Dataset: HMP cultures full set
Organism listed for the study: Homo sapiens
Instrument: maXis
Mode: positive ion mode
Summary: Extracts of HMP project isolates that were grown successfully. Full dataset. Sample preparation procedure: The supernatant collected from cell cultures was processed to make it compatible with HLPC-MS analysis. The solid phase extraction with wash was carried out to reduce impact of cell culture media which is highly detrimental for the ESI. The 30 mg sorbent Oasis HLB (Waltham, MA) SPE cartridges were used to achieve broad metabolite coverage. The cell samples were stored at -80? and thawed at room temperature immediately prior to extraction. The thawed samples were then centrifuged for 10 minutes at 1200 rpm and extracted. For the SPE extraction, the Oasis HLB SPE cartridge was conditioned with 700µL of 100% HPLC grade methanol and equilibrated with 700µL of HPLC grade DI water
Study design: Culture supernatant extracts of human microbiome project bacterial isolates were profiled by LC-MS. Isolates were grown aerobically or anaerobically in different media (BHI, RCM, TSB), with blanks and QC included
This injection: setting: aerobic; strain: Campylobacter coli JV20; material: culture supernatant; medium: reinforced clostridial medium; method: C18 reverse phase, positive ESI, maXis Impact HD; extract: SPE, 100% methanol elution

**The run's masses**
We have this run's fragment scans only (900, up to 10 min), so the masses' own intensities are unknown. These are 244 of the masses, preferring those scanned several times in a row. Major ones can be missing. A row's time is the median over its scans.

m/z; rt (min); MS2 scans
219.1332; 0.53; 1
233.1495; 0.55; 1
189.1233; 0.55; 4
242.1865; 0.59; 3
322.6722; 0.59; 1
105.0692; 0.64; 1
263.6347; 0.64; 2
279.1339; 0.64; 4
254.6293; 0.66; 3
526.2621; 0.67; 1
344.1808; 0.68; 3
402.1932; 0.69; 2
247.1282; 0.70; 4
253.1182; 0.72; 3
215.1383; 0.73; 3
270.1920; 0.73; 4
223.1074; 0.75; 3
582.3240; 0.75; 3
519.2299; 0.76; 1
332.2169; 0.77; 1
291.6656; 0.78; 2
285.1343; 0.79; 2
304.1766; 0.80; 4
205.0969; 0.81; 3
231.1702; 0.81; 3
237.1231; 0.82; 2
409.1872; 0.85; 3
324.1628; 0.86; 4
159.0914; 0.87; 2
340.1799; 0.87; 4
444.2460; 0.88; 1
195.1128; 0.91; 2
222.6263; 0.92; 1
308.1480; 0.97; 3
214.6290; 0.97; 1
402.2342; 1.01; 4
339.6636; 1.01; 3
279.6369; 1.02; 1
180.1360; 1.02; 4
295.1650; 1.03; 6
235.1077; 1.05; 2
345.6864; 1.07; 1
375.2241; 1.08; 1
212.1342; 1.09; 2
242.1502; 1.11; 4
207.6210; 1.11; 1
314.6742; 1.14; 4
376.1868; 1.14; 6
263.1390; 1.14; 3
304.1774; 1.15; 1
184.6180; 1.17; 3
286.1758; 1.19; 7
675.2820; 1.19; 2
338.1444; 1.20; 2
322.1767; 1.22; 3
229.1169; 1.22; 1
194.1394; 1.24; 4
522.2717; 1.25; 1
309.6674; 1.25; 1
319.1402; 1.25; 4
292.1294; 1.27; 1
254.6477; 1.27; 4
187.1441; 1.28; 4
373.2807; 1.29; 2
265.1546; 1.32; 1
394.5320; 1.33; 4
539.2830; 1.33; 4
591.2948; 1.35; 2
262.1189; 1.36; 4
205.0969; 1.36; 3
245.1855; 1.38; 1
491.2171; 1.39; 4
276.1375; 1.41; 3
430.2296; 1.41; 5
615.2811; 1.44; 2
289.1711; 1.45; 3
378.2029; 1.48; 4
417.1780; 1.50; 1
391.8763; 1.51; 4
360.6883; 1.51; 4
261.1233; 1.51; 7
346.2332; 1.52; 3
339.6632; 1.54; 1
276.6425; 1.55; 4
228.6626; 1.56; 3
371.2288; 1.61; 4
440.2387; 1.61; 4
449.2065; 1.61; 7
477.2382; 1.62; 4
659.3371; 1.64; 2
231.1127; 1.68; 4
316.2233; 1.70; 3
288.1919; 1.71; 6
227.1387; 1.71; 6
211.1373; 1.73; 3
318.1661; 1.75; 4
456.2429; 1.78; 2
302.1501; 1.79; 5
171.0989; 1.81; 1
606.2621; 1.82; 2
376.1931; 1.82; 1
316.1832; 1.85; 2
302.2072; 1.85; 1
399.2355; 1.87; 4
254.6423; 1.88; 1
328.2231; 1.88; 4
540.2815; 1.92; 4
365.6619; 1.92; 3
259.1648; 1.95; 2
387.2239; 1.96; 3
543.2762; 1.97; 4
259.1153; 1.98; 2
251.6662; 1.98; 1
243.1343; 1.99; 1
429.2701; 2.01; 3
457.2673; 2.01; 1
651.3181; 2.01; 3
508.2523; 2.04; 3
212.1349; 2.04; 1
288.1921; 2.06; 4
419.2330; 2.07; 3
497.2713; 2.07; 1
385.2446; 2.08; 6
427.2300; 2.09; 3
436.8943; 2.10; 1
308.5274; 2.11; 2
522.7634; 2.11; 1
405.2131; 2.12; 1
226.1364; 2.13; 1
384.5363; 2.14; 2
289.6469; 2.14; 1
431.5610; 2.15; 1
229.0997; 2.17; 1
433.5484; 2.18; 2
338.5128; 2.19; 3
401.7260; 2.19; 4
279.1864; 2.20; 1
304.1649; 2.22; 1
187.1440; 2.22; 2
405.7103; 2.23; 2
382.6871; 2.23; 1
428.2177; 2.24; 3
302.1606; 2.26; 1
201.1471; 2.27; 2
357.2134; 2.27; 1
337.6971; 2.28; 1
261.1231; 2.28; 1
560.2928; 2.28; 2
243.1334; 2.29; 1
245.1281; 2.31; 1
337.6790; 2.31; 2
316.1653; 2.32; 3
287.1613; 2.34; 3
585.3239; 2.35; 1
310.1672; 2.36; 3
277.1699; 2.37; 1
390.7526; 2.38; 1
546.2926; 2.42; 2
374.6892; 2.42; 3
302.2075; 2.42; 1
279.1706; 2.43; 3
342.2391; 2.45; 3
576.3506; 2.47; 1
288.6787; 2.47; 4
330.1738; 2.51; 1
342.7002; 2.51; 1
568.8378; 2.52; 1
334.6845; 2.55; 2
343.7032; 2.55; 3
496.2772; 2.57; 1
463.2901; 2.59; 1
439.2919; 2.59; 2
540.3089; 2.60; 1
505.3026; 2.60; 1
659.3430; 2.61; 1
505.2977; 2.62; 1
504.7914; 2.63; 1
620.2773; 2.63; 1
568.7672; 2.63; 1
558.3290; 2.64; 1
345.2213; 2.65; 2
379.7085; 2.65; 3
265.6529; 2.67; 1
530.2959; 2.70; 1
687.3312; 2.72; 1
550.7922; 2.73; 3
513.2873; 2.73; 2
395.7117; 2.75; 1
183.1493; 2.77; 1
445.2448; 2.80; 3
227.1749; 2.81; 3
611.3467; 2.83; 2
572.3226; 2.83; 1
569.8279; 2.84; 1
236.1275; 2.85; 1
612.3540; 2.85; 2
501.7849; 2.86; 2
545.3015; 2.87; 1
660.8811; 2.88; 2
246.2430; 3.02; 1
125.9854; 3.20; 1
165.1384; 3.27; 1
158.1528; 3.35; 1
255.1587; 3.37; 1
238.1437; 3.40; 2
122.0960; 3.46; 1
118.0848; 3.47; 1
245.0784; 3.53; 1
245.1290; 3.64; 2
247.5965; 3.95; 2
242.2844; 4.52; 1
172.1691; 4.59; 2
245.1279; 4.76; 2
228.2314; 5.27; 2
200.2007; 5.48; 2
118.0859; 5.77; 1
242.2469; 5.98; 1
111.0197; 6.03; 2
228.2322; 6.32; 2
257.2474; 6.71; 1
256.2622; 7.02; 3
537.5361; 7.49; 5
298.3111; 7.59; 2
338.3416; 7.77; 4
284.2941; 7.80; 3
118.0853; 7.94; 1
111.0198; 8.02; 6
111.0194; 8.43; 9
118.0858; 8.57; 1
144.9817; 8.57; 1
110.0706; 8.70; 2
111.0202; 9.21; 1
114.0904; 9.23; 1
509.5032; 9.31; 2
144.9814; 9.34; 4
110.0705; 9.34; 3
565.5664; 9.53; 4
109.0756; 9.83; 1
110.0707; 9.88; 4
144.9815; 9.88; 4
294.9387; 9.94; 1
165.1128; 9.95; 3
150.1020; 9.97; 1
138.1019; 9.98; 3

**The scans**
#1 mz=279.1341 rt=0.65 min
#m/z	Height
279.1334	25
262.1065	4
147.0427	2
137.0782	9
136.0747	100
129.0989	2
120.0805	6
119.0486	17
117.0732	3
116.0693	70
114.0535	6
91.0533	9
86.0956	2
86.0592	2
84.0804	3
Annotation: Putatively tyrosyl-proline (C14H18N2O4, [M+H]+): NC(Cc1ccc(O)cc1)C(=O)N1CCCC1C(=O)O.
Fragment ions: 279.1334: precursor; 262.1065: C14H16NO4+; 147.0427: C9H7O2+; 136.0747: C8H10NO+ tyrosine immonium; 119.0486: C8H7O+; 116.0693: C5H10NO2+; 114.0535: C5H8NO2+; 91.0533: C7H7+ benzyl/tropylium; 86.0956: C5H12N+; 84.0804: C5H10N+

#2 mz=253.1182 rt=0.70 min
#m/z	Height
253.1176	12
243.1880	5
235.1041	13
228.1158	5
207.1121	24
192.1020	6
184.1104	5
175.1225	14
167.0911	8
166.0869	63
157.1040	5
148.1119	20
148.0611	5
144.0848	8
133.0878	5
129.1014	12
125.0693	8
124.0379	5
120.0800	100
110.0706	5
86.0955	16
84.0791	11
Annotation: Likely Ser-phe, NC(CO)C(=O)NC(Cc1ccccc1)C(=O)O or a close isomer (C12H16N2O4, [M+H]+). Estimated probability 0.75. Class: Carboxylic acids and derivatives.
Fragment ions: 253.1176: precursor; 207.1121: C11H15N2O2+; 192.1020: C11H14NO2+; 175.1225: C11H15N2+; 148.1119: C10H14N+; 125.0693: C6H9N2O+; 124.0379: C6H6NO2+; 86.0955: C5H12N+; 84.0791: C5H10N+

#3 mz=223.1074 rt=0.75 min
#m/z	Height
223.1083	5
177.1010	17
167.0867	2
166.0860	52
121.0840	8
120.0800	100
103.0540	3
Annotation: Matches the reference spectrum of Glycyl-L-phenylalanine. Formula C11H14N2O3, ion [M+H]+, structure c1cccc(CC(NC(=O)CN)C(=O)O)c1. Compound class: Organic acids and derivatives / Carboxylic acids and derivatives.
Fragment ions: 223.1083: precursor; 177.1010: C10H13N2O+; 166.0860: C9H12NO2+; 103.0540: C8H7+

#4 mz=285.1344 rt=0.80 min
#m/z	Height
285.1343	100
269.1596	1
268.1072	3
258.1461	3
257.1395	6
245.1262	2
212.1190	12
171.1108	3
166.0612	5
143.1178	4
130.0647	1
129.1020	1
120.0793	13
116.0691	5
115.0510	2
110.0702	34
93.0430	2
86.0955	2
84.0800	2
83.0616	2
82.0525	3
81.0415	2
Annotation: Tentatively CYCLO(-HIS-PHE), O=C1NC(Cc2cnc[nH]2)C(=O)NC1Cc1ccccc1 or a related isomer (C15H16N4O2, [M+H]+). Estimated probability 0.68. Class: Carboxylic acids and derivatives.
Fragment ions: 285.1343: precursor; 268.1072: C15H14N3O2+; 257.1395: C14H17N4O+; 245.1262: C14H17N2O2+; 166.0612: C7H8N3O2+; 116.0691: C5H10NO2+; 110.0702: C5H8N3+; 93.0430: C5H5N2+; 86.0955: C5H12N+; 84.0800: C5H10N+

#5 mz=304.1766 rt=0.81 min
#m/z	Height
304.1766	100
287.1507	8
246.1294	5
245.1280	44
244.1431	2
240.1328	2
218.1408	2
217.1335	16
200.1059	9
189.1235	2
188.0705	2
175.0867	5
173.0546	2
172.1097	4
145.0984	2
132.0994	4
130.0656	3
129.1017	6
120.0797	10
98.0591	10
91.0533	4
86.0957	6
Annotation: Likely N=C(N)NCCCC1NC(=O)C(Cc2ccccc2)NC1=O or a close isomer (C15H21N5O2, [M+H]+). Estimated probability 0.73. Class: Carboxylic acids and derivatives.
Fragment ions: 304.1766: precursor; 287.1507: C15H19N4O2+; 245.1280: C14H17N2O2+; 244.1431: C14H18N3O+; 217.1335: C13H17N2O+; 200.1059: C13H14NO+; 175.0867: C10H11N2O+; 130.0656: C9H8N+; 98.0591: C5H8NO+; 91.0533: C7H7+; 86.0957: C5H12N+

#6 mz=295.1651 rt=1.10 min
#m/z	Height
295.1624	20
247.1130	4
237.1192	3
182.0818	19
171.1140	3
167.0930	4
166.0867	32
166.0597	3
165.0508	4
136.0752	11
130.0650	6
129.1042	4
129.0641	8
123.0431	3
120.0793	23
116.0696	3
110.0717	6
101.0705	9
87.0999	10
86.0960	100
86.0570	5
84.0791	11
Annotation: Likely H-Leu-Tyr-OH, CC(C)CC(N)C(=O)NC(Cc1ccc(O)cc1)C(=O)O or a close isomer (C15H22N2O4, [M+H]+). Estimated probability 0.79.
Structure candidates for C15H22N2O4 [M+H]+, most likely first: 0.33 H-Leu-Tyr-OH, CC(C)CC(N)C(=O)NC(Cc1ccc(O)cc1)C(=O)O; 0.11 Ile-Tyr, CCC(C)C(N)C(=O)NC(Cc1ccc(O)cc1)C(=O)O; 0.56 not listed
Fragment ions: 182.0818: C12H10N2+•; 136.0752: C8H10NO+; 130.0650: C9H8N+; 129.0641: C5H9N2O2+; 101.0705: C4H9N2O+; 86.0960: C5H12N+; 84.0791: C5H10N+

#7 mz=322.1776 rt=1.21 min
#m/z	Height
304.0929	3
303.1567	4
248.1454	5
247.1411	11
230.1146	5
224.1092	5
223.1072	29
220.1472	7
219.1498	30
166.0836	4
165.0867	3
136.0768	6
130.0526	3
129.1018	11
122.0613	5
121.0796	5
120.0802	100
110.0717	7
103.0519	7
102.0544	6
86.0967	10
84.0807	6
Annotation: Likely Val-Phe-Gly, CC(C)C(N)C(=O)NC(Cc1ccccc1)C(=O)NCC(=O)O or a close isomer (C16H23N3O4, [M+H]+). Estimated probability 0.75. Class: Polypeptides.
Fragment ions: 247.1411: C14H19N2O2+; 230.1146: C14H16NO2+; 223.1072: C11H15N2O3+; 102.0544: C4H8NO2+; 86.0967: C5H12N+; 84.0807: C5H10N+

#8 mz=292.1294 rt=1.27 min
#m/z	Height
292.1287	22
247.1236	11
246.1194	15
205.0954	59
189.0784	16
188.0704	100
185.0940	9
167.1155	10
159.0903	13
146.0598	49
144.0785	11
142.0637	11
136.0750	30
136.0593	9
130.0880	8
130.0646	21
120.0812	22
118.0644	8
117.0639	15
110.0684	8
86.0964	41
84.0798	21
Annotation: Likely NC(CO)C(=O)NC(Cc1c[nH]c2ccccc12)C(=O)O or a close isomer (C14H17N3O4, [M+H]+). Estimated probability 0.70. Class: Carboxylic acids and derivatives.
Fragment ions: 292.1287: precursor; 205.0954: C11H13N2O2+; 189.0784: C11H11NO2+•; 188.0704: C11H10NO2+; 159.0903: C10H11N2+; 146.0598: C9H8NO+; 142.0637: C10H8N+; 136.0750: C8H10NO+; 136.0593: C4H10NO4+; 130.0646: C9H8N+; 118.0644: C8H8N+; 86.0964: C5H12N+; 84.0798: C5H10N+

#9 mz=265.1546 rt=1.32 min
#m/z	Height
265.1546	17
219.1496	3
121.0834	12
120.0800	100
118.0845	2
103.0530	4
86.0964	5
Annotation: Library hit: Phenylalanylvaline; C14H20N2O3; [M+H]+; CC(C)C(NC(=O)C(N)Cc1ccccc1)C(=O)O. Belongs to Organic acids and derivatives > Carboxylic acids and derivatives.
Fragment ions: 265.1546: precursor; 219.1496: C13H19N2O+; 118.0845: C5H12NO2+; 103.0530: C8H7+; 86.0964: C5H12N+

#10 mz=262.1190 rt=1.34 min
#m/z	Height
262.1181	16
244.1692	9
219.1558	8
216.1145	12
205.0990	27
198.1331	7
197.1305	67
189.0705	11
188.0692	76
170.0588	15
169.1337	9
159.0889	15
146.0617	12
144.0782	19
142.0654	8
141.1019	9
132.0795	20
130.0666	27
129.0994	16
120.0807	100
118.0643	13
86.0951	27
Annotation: Likely Glycyl-tryptophan, NCC(=O)NC(Cc1c[nH]c2ccccc12)C(=O)O or a close isomer (C13H15N3O3, [M+H]+). Estimated probability 0.71. Class: Carboxylic acids and derivatives.
Fragment ions: 262.1181: precursor; 188.0692: C11H10NO2+; 170.0588: C11H8NO+; 142.0654: C10H8N+; 141.1019: C7H13N2O+; 132.0795: C9H10N+; 118.0643: C8H8N+; 86.0951: C5H12N+

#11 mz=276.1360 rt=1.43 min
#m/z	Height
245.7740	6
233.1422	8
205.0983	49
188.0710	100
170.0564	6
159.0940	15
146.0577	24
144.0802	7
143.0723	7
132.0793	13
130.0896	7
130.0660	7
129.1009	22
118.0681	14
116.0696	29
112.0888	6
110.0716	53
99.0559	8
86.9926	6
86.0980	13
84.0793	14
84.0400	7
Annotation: Tentatively Alanyl-tryptophan, CC(N)C(=O)NC(Cc1c[nH]c2ccccc12)C(=O)O or a related isomer (C14H17N3O3, [M+H]+). Estimated probability 0.56.
Fragment ions: 188.0710: C11H10NO2+; 170.0564: C6H8N3O3+; 144.0802: C10H10N+; 132.0793: C9H10N+; 116.0696: C5H10NO2+; 110.0716: C5H8N3+; 99.0559: C4H7N2O+; 84.0793: C5H10N+

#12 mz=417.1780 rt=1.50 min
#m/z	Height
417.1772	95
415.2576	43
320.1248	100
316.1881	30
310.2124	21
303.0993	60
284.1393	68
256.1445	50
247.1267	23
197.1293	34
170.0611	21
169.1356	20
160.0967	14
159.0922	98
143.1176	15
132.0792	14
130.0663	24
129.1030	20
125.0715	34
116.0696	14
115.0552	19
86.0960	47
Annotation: Likely O=C(O)CC(NC(=O)C(Cc1c[nH]c2ccccc12)NC(=O)C1CCCN1)C(=O)O or a close isomer (C20H24N4O6, [M+H]+). Estimated probability 0.75.
Fragment ions: 417.1772: precursor; 316.1881: C17H24N4O2+•; 303.0993: C18H13N3O2+•; 247.1267: C10H19N2O5+; 143.1176: C7H15N2O+; 132.0792: C9H10N+; 125.0715: C6H9N2O+; 116.0696: C5H10NO2+; 86.0960: C5H12N+

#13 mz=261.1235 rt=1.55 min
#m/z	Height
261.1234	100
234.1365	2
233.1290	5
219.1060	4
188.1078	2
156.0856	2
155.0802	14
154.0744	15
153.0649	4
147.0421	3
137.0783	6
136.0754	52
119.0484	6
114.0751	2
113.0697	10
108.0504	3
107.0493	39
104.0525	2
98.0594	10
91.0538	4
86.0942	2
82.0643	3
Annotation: Level 3: C14H16N2O3 | [M+H]+ | cyclo(tyrosyl-prolyl) or isomer | O=C1C(Cc2ccc(O)cc2)N=C(O)C2CCCN12. Belongs to Organic acids and derivatives / Carboxylic acids and derivatives.
Fragment ions: 261.1234: precursor; 233.1290: C13H17N2O2+; 155.0802: C7H11N2O2+; 153.0649: C7H9N2O2+; 147.0421: C9H7O2+; 136.0754: C8H10NO+; 119.0484: C8H7O+; 113.0697: C5H9N2O+; 107.0493: C7H7O+; 98.0594: C5H8NO+; 91.0538: C7H7+

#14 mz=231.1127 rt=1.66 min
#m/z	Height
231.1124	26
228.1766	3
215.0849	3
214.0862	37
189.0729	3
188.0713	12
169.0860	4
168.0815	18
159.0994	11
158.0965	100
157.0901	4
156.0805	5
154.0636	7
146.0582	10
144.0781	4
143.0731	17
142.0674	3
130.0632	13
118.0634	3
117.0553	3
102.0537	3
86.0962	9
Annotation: C13H14N2O2, [M+H]+: Tetrahydroharman-3-carboxylic acid or an isomer (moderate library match). CC1NC(C(=O)O)Cc2c1[nH]c1ccccc21.
Fragment ions: 231.1124: precursor; 214.0862: C13H12NO2+; 158.0965: C11H12N+; 156.0805: C11H10N+; 154.0636: C11H8N+; 146.0582: C9H8NO+; 143.0731: C10H9N+•; 130.0632: C9H8N+; 118.0634: C8H8N+; 102.0537: C4H8NO2+

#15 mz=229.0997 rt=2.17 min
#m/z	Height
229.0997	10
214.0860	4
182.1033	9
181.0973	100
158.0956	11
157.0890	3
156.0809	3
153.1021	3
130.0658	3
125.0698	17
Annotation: Tentatively cyclo(methionylpropyl), CSCCC1NC(=O)C2CCCN2C1=O or a related isomer (C10H16N2O2S, [M+H]+). Estimated probability 0.63. Class: Carboxylic acids and derivatives.
Fragment ions: 229.0997: precursor; 181.0973: C9H13N2O2+; 125.0698: C6H9N2O+

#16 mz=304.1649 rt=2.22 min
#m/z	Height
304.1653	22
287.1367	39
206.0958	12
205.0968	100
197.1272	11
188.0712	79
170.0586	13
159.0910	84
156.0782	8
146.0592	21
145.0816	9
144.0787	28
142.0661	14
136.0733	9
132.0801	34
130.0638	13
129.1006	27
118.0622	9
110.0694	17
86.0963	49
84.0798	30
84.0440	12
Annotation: Tentatively Val-trp, CC(C)C(N)C(=O)NC(Cc1c[nH]c2ccccc12)C(=O)O or a related isomer (C16H21N3O3, [M+H]+). Estimated probability 0.58. Class: Carboxylic acids and derivatives.
Fragment ions: 304.1653: precursor; 287.1367: C16H19N2O3+; 206.0958: C15H12N+; 205.0968: C11H13N2O2+; 197.1272: C10H17N2O2+; 170.0586: C11H8NO+; 159.0910: C10H11N2+; 146.0592: C9H8NO+; 132.0801: C9H10N+; 130.0638: C9H8N+; 86.0963: C5H12N+; 84.0798: C5H10N+; 84.0440: C4H6NO+

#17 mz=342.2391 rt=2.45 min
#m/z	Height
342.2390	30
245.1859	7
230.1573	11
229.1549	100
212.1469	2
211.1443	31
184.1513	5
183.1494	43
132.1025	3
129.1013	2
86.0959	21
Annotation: Neutral formula C17H31N3O4 ([M+H]+); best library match diprotin A, SMILES CCC(C)C(N)C(=O)N1CCCC1C(=O)NC(C(=O)O)C(C)CC. Isomers are not excluded.
Fragment ions: 342.2390: precursor; 229.1549: C11H21N2O3+; 211.1443: C11H19N2O2+; 183.1494: C10H19N2O+; 86.0959: C5H12N+

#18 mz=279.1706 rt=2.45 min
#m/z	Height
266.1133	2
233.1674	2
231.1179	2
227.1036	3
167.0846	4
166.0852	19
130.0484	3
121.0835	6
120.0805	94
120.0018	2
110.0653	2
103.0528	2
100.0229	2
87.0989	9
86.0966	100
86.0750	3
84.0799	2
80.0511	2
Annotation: Level 3: C15H22N2O3 | [M+H]+ | H-Leu-Phe-OH or isomer | CC(C)CC(N)C(=O)NC(Cc1ccccc1)C(=O)O. (Carboxylic acids and derivatives).
Fragment ions: 166.0852: C9H12NO2+; 103.0528: C8H7+; 86.0966: C5H12N+; 84.0799: C5H10N+

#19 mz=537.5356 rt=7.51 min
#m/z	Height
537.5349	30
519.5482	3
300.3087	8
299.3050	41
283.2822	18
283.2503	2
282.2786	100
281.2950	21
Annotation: Tentatively N-[2-(hexadecanoylamino)ethyl]hexadecanamide, CCCCCCCCCCCCCCCC(=O)NCCNC(=O)CCCCCCCCCCCCCCC or a related isomer (C34H68N2O2, [M+H]+). Estimated probability 0.67. Class: Fatty Acyls.
Fragment ions: 537.5349: precursor; 299.3050: C18H39N2O+; 282.2786: C18H36NO+; 281.2950: C18H37N2+

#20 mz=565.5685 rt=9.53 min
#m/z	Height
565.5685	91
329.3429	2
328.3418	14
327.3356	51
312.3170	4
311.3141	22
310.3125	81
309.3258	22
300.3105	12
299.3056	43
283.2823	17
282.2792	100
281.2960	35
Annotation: Likely N-[2-(hexadecanoylamino)ethyl]octadecanamide, CCCCCCCCCCCCCCCCCC(=O)NCCNC(=O)CCCCCCCCCCCCCCC or a close isomer (C36H72N2O2, [M+H]+). Estimated probability 0.74. Class: Fatty Acyls. A better scan would help confirm this.
Fragment ions: 565.5685: precursor; 327.3356: C20H43N2O+; 309.3258: C20H41N2+; 299.3056: C18H39N2O+; 282.2792: C18H36NO+

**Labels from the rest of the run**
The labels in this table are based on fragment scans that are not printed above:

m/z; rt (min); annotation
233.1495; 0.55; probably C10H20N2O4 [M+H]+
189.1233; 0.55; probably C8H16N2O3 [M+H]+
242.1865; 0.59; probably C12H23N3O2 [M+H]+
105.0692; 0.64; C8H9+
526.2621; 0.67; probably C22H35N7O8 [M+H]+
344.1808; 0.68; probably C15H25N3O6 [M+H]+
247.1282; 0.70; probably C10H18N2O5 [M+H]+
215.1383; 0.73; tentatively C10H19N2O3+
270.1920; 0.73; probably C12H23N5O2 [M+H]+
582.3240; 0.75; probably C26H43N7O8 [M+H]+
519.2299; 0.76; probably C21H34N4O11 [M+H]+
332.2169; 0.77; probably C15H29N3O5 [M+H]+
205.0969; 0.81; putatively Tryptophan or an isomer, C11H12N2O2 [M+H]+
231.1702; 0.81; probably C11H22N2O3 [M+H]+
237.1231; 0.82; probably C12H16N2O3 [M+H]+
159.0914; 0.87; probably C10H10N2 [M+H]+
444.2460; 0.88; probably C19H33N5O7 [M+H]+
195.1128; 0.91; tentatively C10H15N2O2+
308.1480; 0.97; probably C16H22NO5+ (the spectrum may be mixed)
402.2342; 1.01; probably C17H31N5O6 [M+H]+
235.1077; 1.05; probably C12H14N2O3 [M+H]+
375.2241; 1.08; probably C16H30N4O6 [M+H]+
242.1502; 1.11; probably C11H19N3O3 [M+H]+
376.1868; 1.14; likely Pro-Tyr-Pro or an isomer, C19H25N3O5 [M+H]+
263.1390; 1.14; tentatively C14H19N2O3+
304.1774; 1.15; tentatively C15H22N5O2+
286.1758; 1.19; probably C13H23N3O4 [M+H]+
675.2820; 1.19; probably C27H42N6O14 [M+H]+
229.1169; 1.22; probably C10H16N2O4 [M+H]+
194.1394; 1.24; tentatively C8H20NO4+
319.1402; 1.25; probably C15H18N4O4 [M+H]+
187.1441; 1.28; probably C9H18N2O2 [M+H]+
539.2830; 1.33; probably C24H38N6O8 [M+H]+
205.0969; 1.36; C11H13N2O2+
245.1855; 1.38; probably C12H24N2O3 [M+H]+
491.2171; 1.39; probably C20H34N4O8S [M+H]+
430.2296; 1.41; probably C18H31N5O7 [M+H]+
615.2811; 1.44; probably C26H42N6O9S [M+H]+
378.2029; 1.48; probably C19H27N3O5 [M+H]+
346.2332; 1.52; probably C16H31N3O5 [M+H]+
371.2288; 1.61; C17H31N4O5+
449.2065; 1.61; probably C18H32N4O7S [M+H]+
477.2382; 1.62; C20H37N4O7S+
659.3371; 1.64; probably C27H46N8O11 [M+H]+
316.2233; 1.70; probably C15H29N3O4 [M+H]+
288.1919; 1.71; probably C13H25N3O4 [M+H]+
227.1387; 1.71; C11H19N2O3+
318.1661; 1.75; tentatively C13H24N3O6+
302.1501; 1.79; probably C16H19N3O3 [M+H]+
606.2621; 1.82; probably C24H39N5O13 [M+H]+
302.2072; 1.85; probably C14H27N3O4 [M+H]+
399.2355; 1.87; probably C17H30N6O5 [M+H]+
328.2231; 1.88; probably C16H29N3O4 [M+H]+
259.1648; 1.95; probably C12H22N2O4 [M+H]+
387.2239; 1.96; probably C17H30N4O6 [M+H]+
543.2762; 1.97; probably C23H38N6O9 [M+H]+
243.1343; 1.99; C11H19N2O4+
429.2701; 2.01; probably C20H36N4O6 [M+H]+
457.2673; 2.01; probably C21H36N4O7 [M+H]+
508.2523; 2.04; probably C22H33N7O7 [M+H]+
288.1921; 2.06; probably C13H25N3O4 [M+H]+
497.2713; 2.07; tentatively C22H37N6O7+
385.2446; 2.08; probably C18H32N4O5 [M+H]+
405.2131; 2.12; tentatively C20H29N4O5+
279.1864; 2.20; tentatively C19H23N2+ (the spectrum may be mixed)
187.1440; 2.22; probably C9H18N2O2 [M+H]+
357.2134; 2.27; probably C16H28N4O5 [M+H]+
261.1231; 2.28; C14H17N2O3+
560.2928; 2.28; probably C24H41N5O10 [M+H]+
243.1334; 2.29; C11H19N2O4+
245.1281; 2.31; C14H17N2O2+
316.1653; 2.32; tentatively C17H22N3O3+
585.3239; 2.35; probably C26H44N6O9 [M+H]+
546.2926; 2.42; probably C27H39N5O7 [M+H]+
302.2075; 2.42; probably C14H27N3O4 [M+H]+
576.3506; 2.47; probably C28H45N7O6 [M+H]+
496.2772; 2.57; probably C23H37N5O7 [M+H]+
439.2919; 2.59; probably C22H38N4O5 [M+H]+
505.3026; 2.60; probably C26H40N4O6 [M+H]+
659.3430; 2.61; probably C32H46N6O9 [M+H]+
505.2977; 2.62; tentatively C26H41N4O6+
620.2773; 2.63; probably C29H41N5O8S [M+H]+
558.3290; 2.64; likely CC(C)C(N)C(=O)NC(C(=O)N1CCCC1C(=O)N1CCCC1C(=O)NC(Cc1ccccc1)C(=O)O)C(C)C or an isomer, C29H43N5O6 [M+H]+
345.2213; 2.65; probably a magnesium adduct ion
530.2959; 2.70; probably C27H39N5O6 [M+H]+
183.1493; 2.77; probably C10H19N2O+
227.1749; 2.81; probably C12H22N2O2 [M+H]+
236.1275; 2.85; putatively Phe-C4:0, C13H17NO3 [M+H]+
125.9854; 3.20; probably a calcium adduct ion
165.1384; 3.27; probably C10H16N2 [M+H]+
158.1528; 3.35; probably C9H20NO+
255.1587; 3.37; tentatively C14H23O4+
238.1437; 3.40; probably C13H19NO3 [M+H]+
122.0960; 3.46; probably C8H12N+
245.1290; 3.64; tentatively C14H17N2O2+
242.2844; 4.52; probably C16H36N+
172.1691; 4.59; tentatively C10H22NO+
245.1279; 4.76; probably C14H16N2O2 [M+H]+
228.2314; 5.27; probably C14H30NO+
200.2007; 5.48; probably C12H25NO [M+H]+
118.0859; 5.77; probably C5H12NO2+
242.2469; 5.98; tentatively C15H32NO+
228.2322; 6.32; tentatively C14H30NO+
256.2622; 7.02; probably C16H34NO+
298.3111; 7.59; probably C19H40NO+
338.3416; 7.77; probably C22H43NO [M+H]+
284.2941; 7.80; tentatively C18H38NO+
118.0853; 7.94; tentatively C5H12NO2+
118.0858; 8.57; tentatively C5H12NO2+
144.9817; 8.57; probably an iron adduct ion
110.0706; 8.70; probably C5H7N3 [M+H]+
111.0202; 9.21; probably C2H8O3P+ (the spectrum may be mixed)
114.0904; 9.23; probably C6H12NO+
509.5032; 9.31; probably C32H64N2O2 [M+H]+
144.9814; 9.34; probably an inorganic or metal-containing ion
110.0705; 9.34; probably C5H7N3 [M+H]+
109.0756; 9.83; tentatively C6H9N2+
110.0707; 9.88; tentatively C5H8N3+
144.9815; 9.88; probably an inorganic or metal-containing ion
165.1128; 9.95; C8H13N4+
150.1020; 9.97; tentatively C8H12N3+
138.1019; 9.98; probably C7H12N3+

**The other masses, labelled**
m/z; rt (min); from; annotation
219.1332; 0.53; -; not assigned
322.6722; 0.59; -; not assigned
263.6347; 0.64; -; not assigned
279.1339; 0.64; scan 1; putatively tyrosyl-proline, C14H18N2O4 [M+H]+
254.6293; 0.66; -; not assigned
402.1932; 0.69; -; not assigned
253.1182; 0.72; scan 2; likely Ser-phe or an isomer, C12H16N2O4 [M+H]+
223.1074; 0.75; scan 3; putatively Glycyl-L-phenylalanine, C11H14N2O3 [M+H]+
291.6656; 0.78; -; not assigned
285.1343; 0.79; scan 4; tentatively CYCLO(-HIS-PHE) or an isomer, C15H16N4O2 [M+H]+
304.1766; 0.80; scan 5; likely N=C(N)NCCCC1NC(=O)C(Cc2ccccc2)NC1=O or an isomer, C15H21N5O2 [M+H]+
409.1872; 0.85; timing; probably [2M+H]+ of the molecule that gives 205.0969 (putatively Tryptophan or an isomer)
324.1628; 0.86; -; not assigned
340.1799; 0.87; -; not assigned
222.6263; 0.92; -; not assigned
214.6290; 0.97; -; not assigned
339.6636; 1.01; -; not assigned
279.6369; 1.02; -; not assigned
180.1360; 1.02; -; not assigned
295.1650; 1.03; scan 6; likely H-Leu-Tyr-OH or an isomer, C15H22N2O4 [M+H]+
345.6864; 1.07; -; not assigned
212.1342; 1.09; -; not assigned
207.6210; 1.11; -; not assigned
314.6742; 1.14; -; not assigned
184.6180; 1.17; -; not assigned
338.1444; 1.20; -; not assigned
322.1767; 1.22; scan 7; likely Val-Phe-Gly or an isomer, C16H23N3O4 [M+H]+
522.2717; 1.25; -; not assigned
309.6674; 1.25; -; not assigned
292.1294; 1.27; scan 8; likely NC(CO)C(=O)NC(Cc1c[nH]c2ccccc12)C(=O)O or an isomer, C14H17N3O4 [M+H]+
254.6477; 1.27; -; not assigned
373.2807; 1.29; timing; probably [2M+H]+ of the molecule that gives 187.1441 (C9H18N2O2)
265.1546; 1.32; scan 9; putatively Phenylalanylvaline, C14H20N2O3 [M+H]+
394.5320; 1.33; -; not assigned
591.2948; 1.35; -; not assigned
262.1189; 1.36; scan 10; likely Glycyl-tryptophan or an isomer, C13H15N3O3 [M+H]+
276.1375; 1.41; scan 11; tentatively Alanyl-tryptophan or an isomer, C14H17N3O3 [M+H]+
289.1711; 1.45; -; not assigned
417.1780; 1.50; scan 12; likely O=C(O)CC(NC(=O)C(Cc1c[nH]c2ccccc12)NC(=O)C1CCCN1)C(=O)O or an isomer, C20H24N4O6 [M+H]+
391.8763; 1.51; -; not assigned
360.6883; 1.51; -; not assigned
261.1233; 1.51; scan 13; tentatively cyclo(tyrosyl-prolyl) or an isomer, C14H16N2O3 [M+H]+
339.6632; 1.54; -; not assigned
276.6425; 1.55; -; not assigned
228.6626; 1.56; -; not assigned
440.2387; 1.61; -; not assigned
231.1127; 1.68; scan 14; tentatively Tetrahydroharman-3-carboxylic acid or an isomer, C13H14N2O2 [M+H]+
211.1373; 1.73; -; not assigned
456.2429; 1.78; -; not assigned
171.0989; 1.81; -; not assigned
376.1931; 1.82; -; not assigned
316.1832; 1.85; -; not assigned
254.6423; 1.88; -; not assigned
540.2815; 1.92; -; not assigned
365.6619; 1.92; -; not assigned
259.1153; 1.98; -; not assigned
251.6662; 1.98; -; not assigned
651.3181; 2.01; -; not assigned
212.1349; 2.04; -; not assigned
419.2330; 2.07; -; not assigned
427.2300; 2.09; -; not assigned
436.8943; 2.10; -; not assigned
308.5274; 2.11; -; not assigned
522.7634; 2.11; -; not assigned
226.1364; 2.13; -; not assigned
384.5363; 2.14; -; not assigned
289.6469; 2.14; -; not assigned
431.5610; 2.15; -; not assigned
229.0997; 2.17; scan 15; tentatively cyclo(methionylpropyl) or an isomer, C10H16N2O2S [M+H]+
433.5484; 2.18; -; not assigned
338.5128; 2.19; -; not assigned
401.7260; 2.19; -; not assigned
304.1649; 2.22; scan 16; tentatively Val-trp or an isomer, C16H21N3O3 [M+H]+
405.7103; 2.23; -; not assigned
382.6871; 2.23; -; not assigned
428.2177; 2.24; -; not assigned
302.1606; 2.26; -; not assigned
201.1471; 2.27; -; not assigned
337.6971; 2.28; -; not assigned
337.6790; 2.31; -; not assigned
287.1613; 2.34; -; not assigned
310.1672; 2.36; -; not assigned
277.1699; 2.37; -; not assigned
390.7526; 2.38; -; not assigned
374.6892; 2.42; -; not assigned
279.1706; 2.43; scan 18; tentatively H-Leu-Phe-OH or an isomer, C15H22N2O3 [M+H]+
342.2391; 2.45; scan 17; putatively diprotin A or an isomer, C17H31N3O4 [M+H]+
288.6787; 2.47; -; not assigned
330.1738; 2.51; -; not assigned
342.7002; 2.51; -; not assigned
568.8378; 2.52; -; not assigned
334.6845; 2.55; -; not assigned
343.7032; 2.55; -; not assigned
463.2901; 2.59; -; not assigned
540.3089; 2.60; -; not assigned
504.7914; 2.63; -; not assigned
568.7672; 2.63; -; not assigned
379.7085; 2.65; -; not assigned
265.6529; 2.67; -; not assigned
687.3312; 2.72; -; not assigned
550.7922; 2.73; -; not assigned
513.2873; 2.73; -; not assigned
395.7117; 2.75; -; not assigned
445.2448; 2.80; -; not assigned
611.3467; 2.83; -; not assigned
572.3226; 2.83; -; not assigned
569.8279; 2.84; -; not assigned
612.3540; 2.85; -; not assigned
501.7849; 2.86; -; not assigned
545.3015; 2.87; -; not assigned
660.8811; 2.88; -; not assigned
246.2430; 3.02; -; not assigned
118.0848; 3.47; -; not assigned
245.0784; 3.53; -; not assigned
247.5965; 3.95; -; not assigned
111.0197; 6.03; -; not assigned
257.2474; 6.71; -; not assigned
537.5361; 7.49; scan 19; tentatively N-[2-(hexadecanoylamino)ethyl]hexadecanamide or an isomer, C34H68N2O2 [M+H]+, usually a lab contaminant
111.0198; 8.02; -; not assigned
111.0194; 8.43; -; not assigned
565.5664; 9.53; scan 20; likely N-[2-(hexadecanoylamino)ethyl]octadecanamide or an isomer, C36H72N2O2 [M+H]+, usually a lab contaminant
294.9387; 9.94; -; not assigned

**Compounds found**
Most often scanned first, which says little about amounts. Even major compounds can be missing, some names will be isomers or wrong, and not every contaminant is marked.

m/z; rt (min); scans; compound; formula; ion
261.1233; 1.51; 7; tentatively cyclo(tyrosyl-prolyl) or an isomer; C14H16N2O3; [M+H]+
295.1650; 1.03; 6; likely H-Leu-Tyr-OH or an isomer; C15H22N2O4; [M+H]+
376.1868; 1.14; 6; likely Pro-Tyr-Pro or an isomer; C19H25N3O5; [M+H]+
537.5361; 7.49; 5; tentatively N-[2-(hexadecanoylamino)ethyl]hexadecanamide or an isomer, usually a lab contaminant; C34H68N2O2; [M+H]+
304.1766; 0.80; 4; likely N=C(N)NCCCC1NC(=O)C(Cc2ccccc2)NC1=O or an isomer; C15H21N5O2; [M+H]+
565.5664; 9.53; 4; likely N-[2-(hexadecanoylamino)ethyl]octadecanamide or an isomer, usually a lab contaminant; C36H72N2O2; [M+H]+
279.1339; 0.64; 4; putatively tyrosyl-proline; C14H18N2O4; [M+H]+
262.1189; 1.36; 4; likely Glycyl-tryptophan or an isomer; C13H15N3O3; [M+H]+
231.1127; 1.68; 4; tentatively Tetrahydroharman-3-carboxylic acid or an isomer; C13H14N2O2; [M+H]+
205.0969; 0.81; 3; putatively Tryptophan or an isomer; C11H12N2O2; [M+H]+
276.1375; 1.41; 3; tentatively Alanyl-tryptophan or an isomer; C14H17N3O3; [M+H]+
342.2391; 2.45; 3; putatively diprotin A or an isomer; C17H31N3O4; [M+H]+
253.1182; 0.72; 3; likely Ser-phe or an isomer; C12H16N2O4; [M+H]+
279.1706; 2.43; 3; tentatively H-Leu-Phe-OH or an isomer; C15H22N2O3; [M+H]+
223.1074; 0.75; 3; putatively Glycyl-L-phenylalanine; C11H14N2O3; [M+H]+
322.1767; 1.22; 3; likely Val-Phe-Gly or an isomer; C16H23N3O4; [M+H]+
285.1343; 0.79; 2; tentatively CYCLO(-HIS-PHE) or an isomer; C15H16N4O2; [M+H]+
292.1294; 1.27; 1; likely NC(CO)C(=O)NC(Cc1c[nH]c2ccccc12)C(=O)O or an isomer; C14H17N3O4; [M+H]+
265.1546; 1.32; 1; putatively Phenylalanylvaline; C14H20N2O3; [M+H]+
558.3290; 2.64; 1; likely CC(C)C(N)C(=O)NC(C(=O)N1CCCC1C(=O)N1CCCC1C(=O)NC(Cc1ccccc1)C(=O)O)C(C)C or an isomer; C29H43N5O6; [M+H]+
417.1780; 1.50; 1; likely O=C(O)CC(NC(=O)C(Cc1c[nH]c2ccccc12)NC(=O)C1CCCN1)C(=O)O or an isomer; C20H24N4O6; [M+H]+
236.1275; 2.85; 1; putatively Phe-C4:0; C13H17NO3; [M+H]+
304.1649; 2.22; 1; tentatively Val-trp or an isomer; C16H21N3O3; [M+H]+
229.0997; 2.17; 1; tentatively cyclo(methionylpropyl) or an isomer; C10H16N2O2S; [M+H]+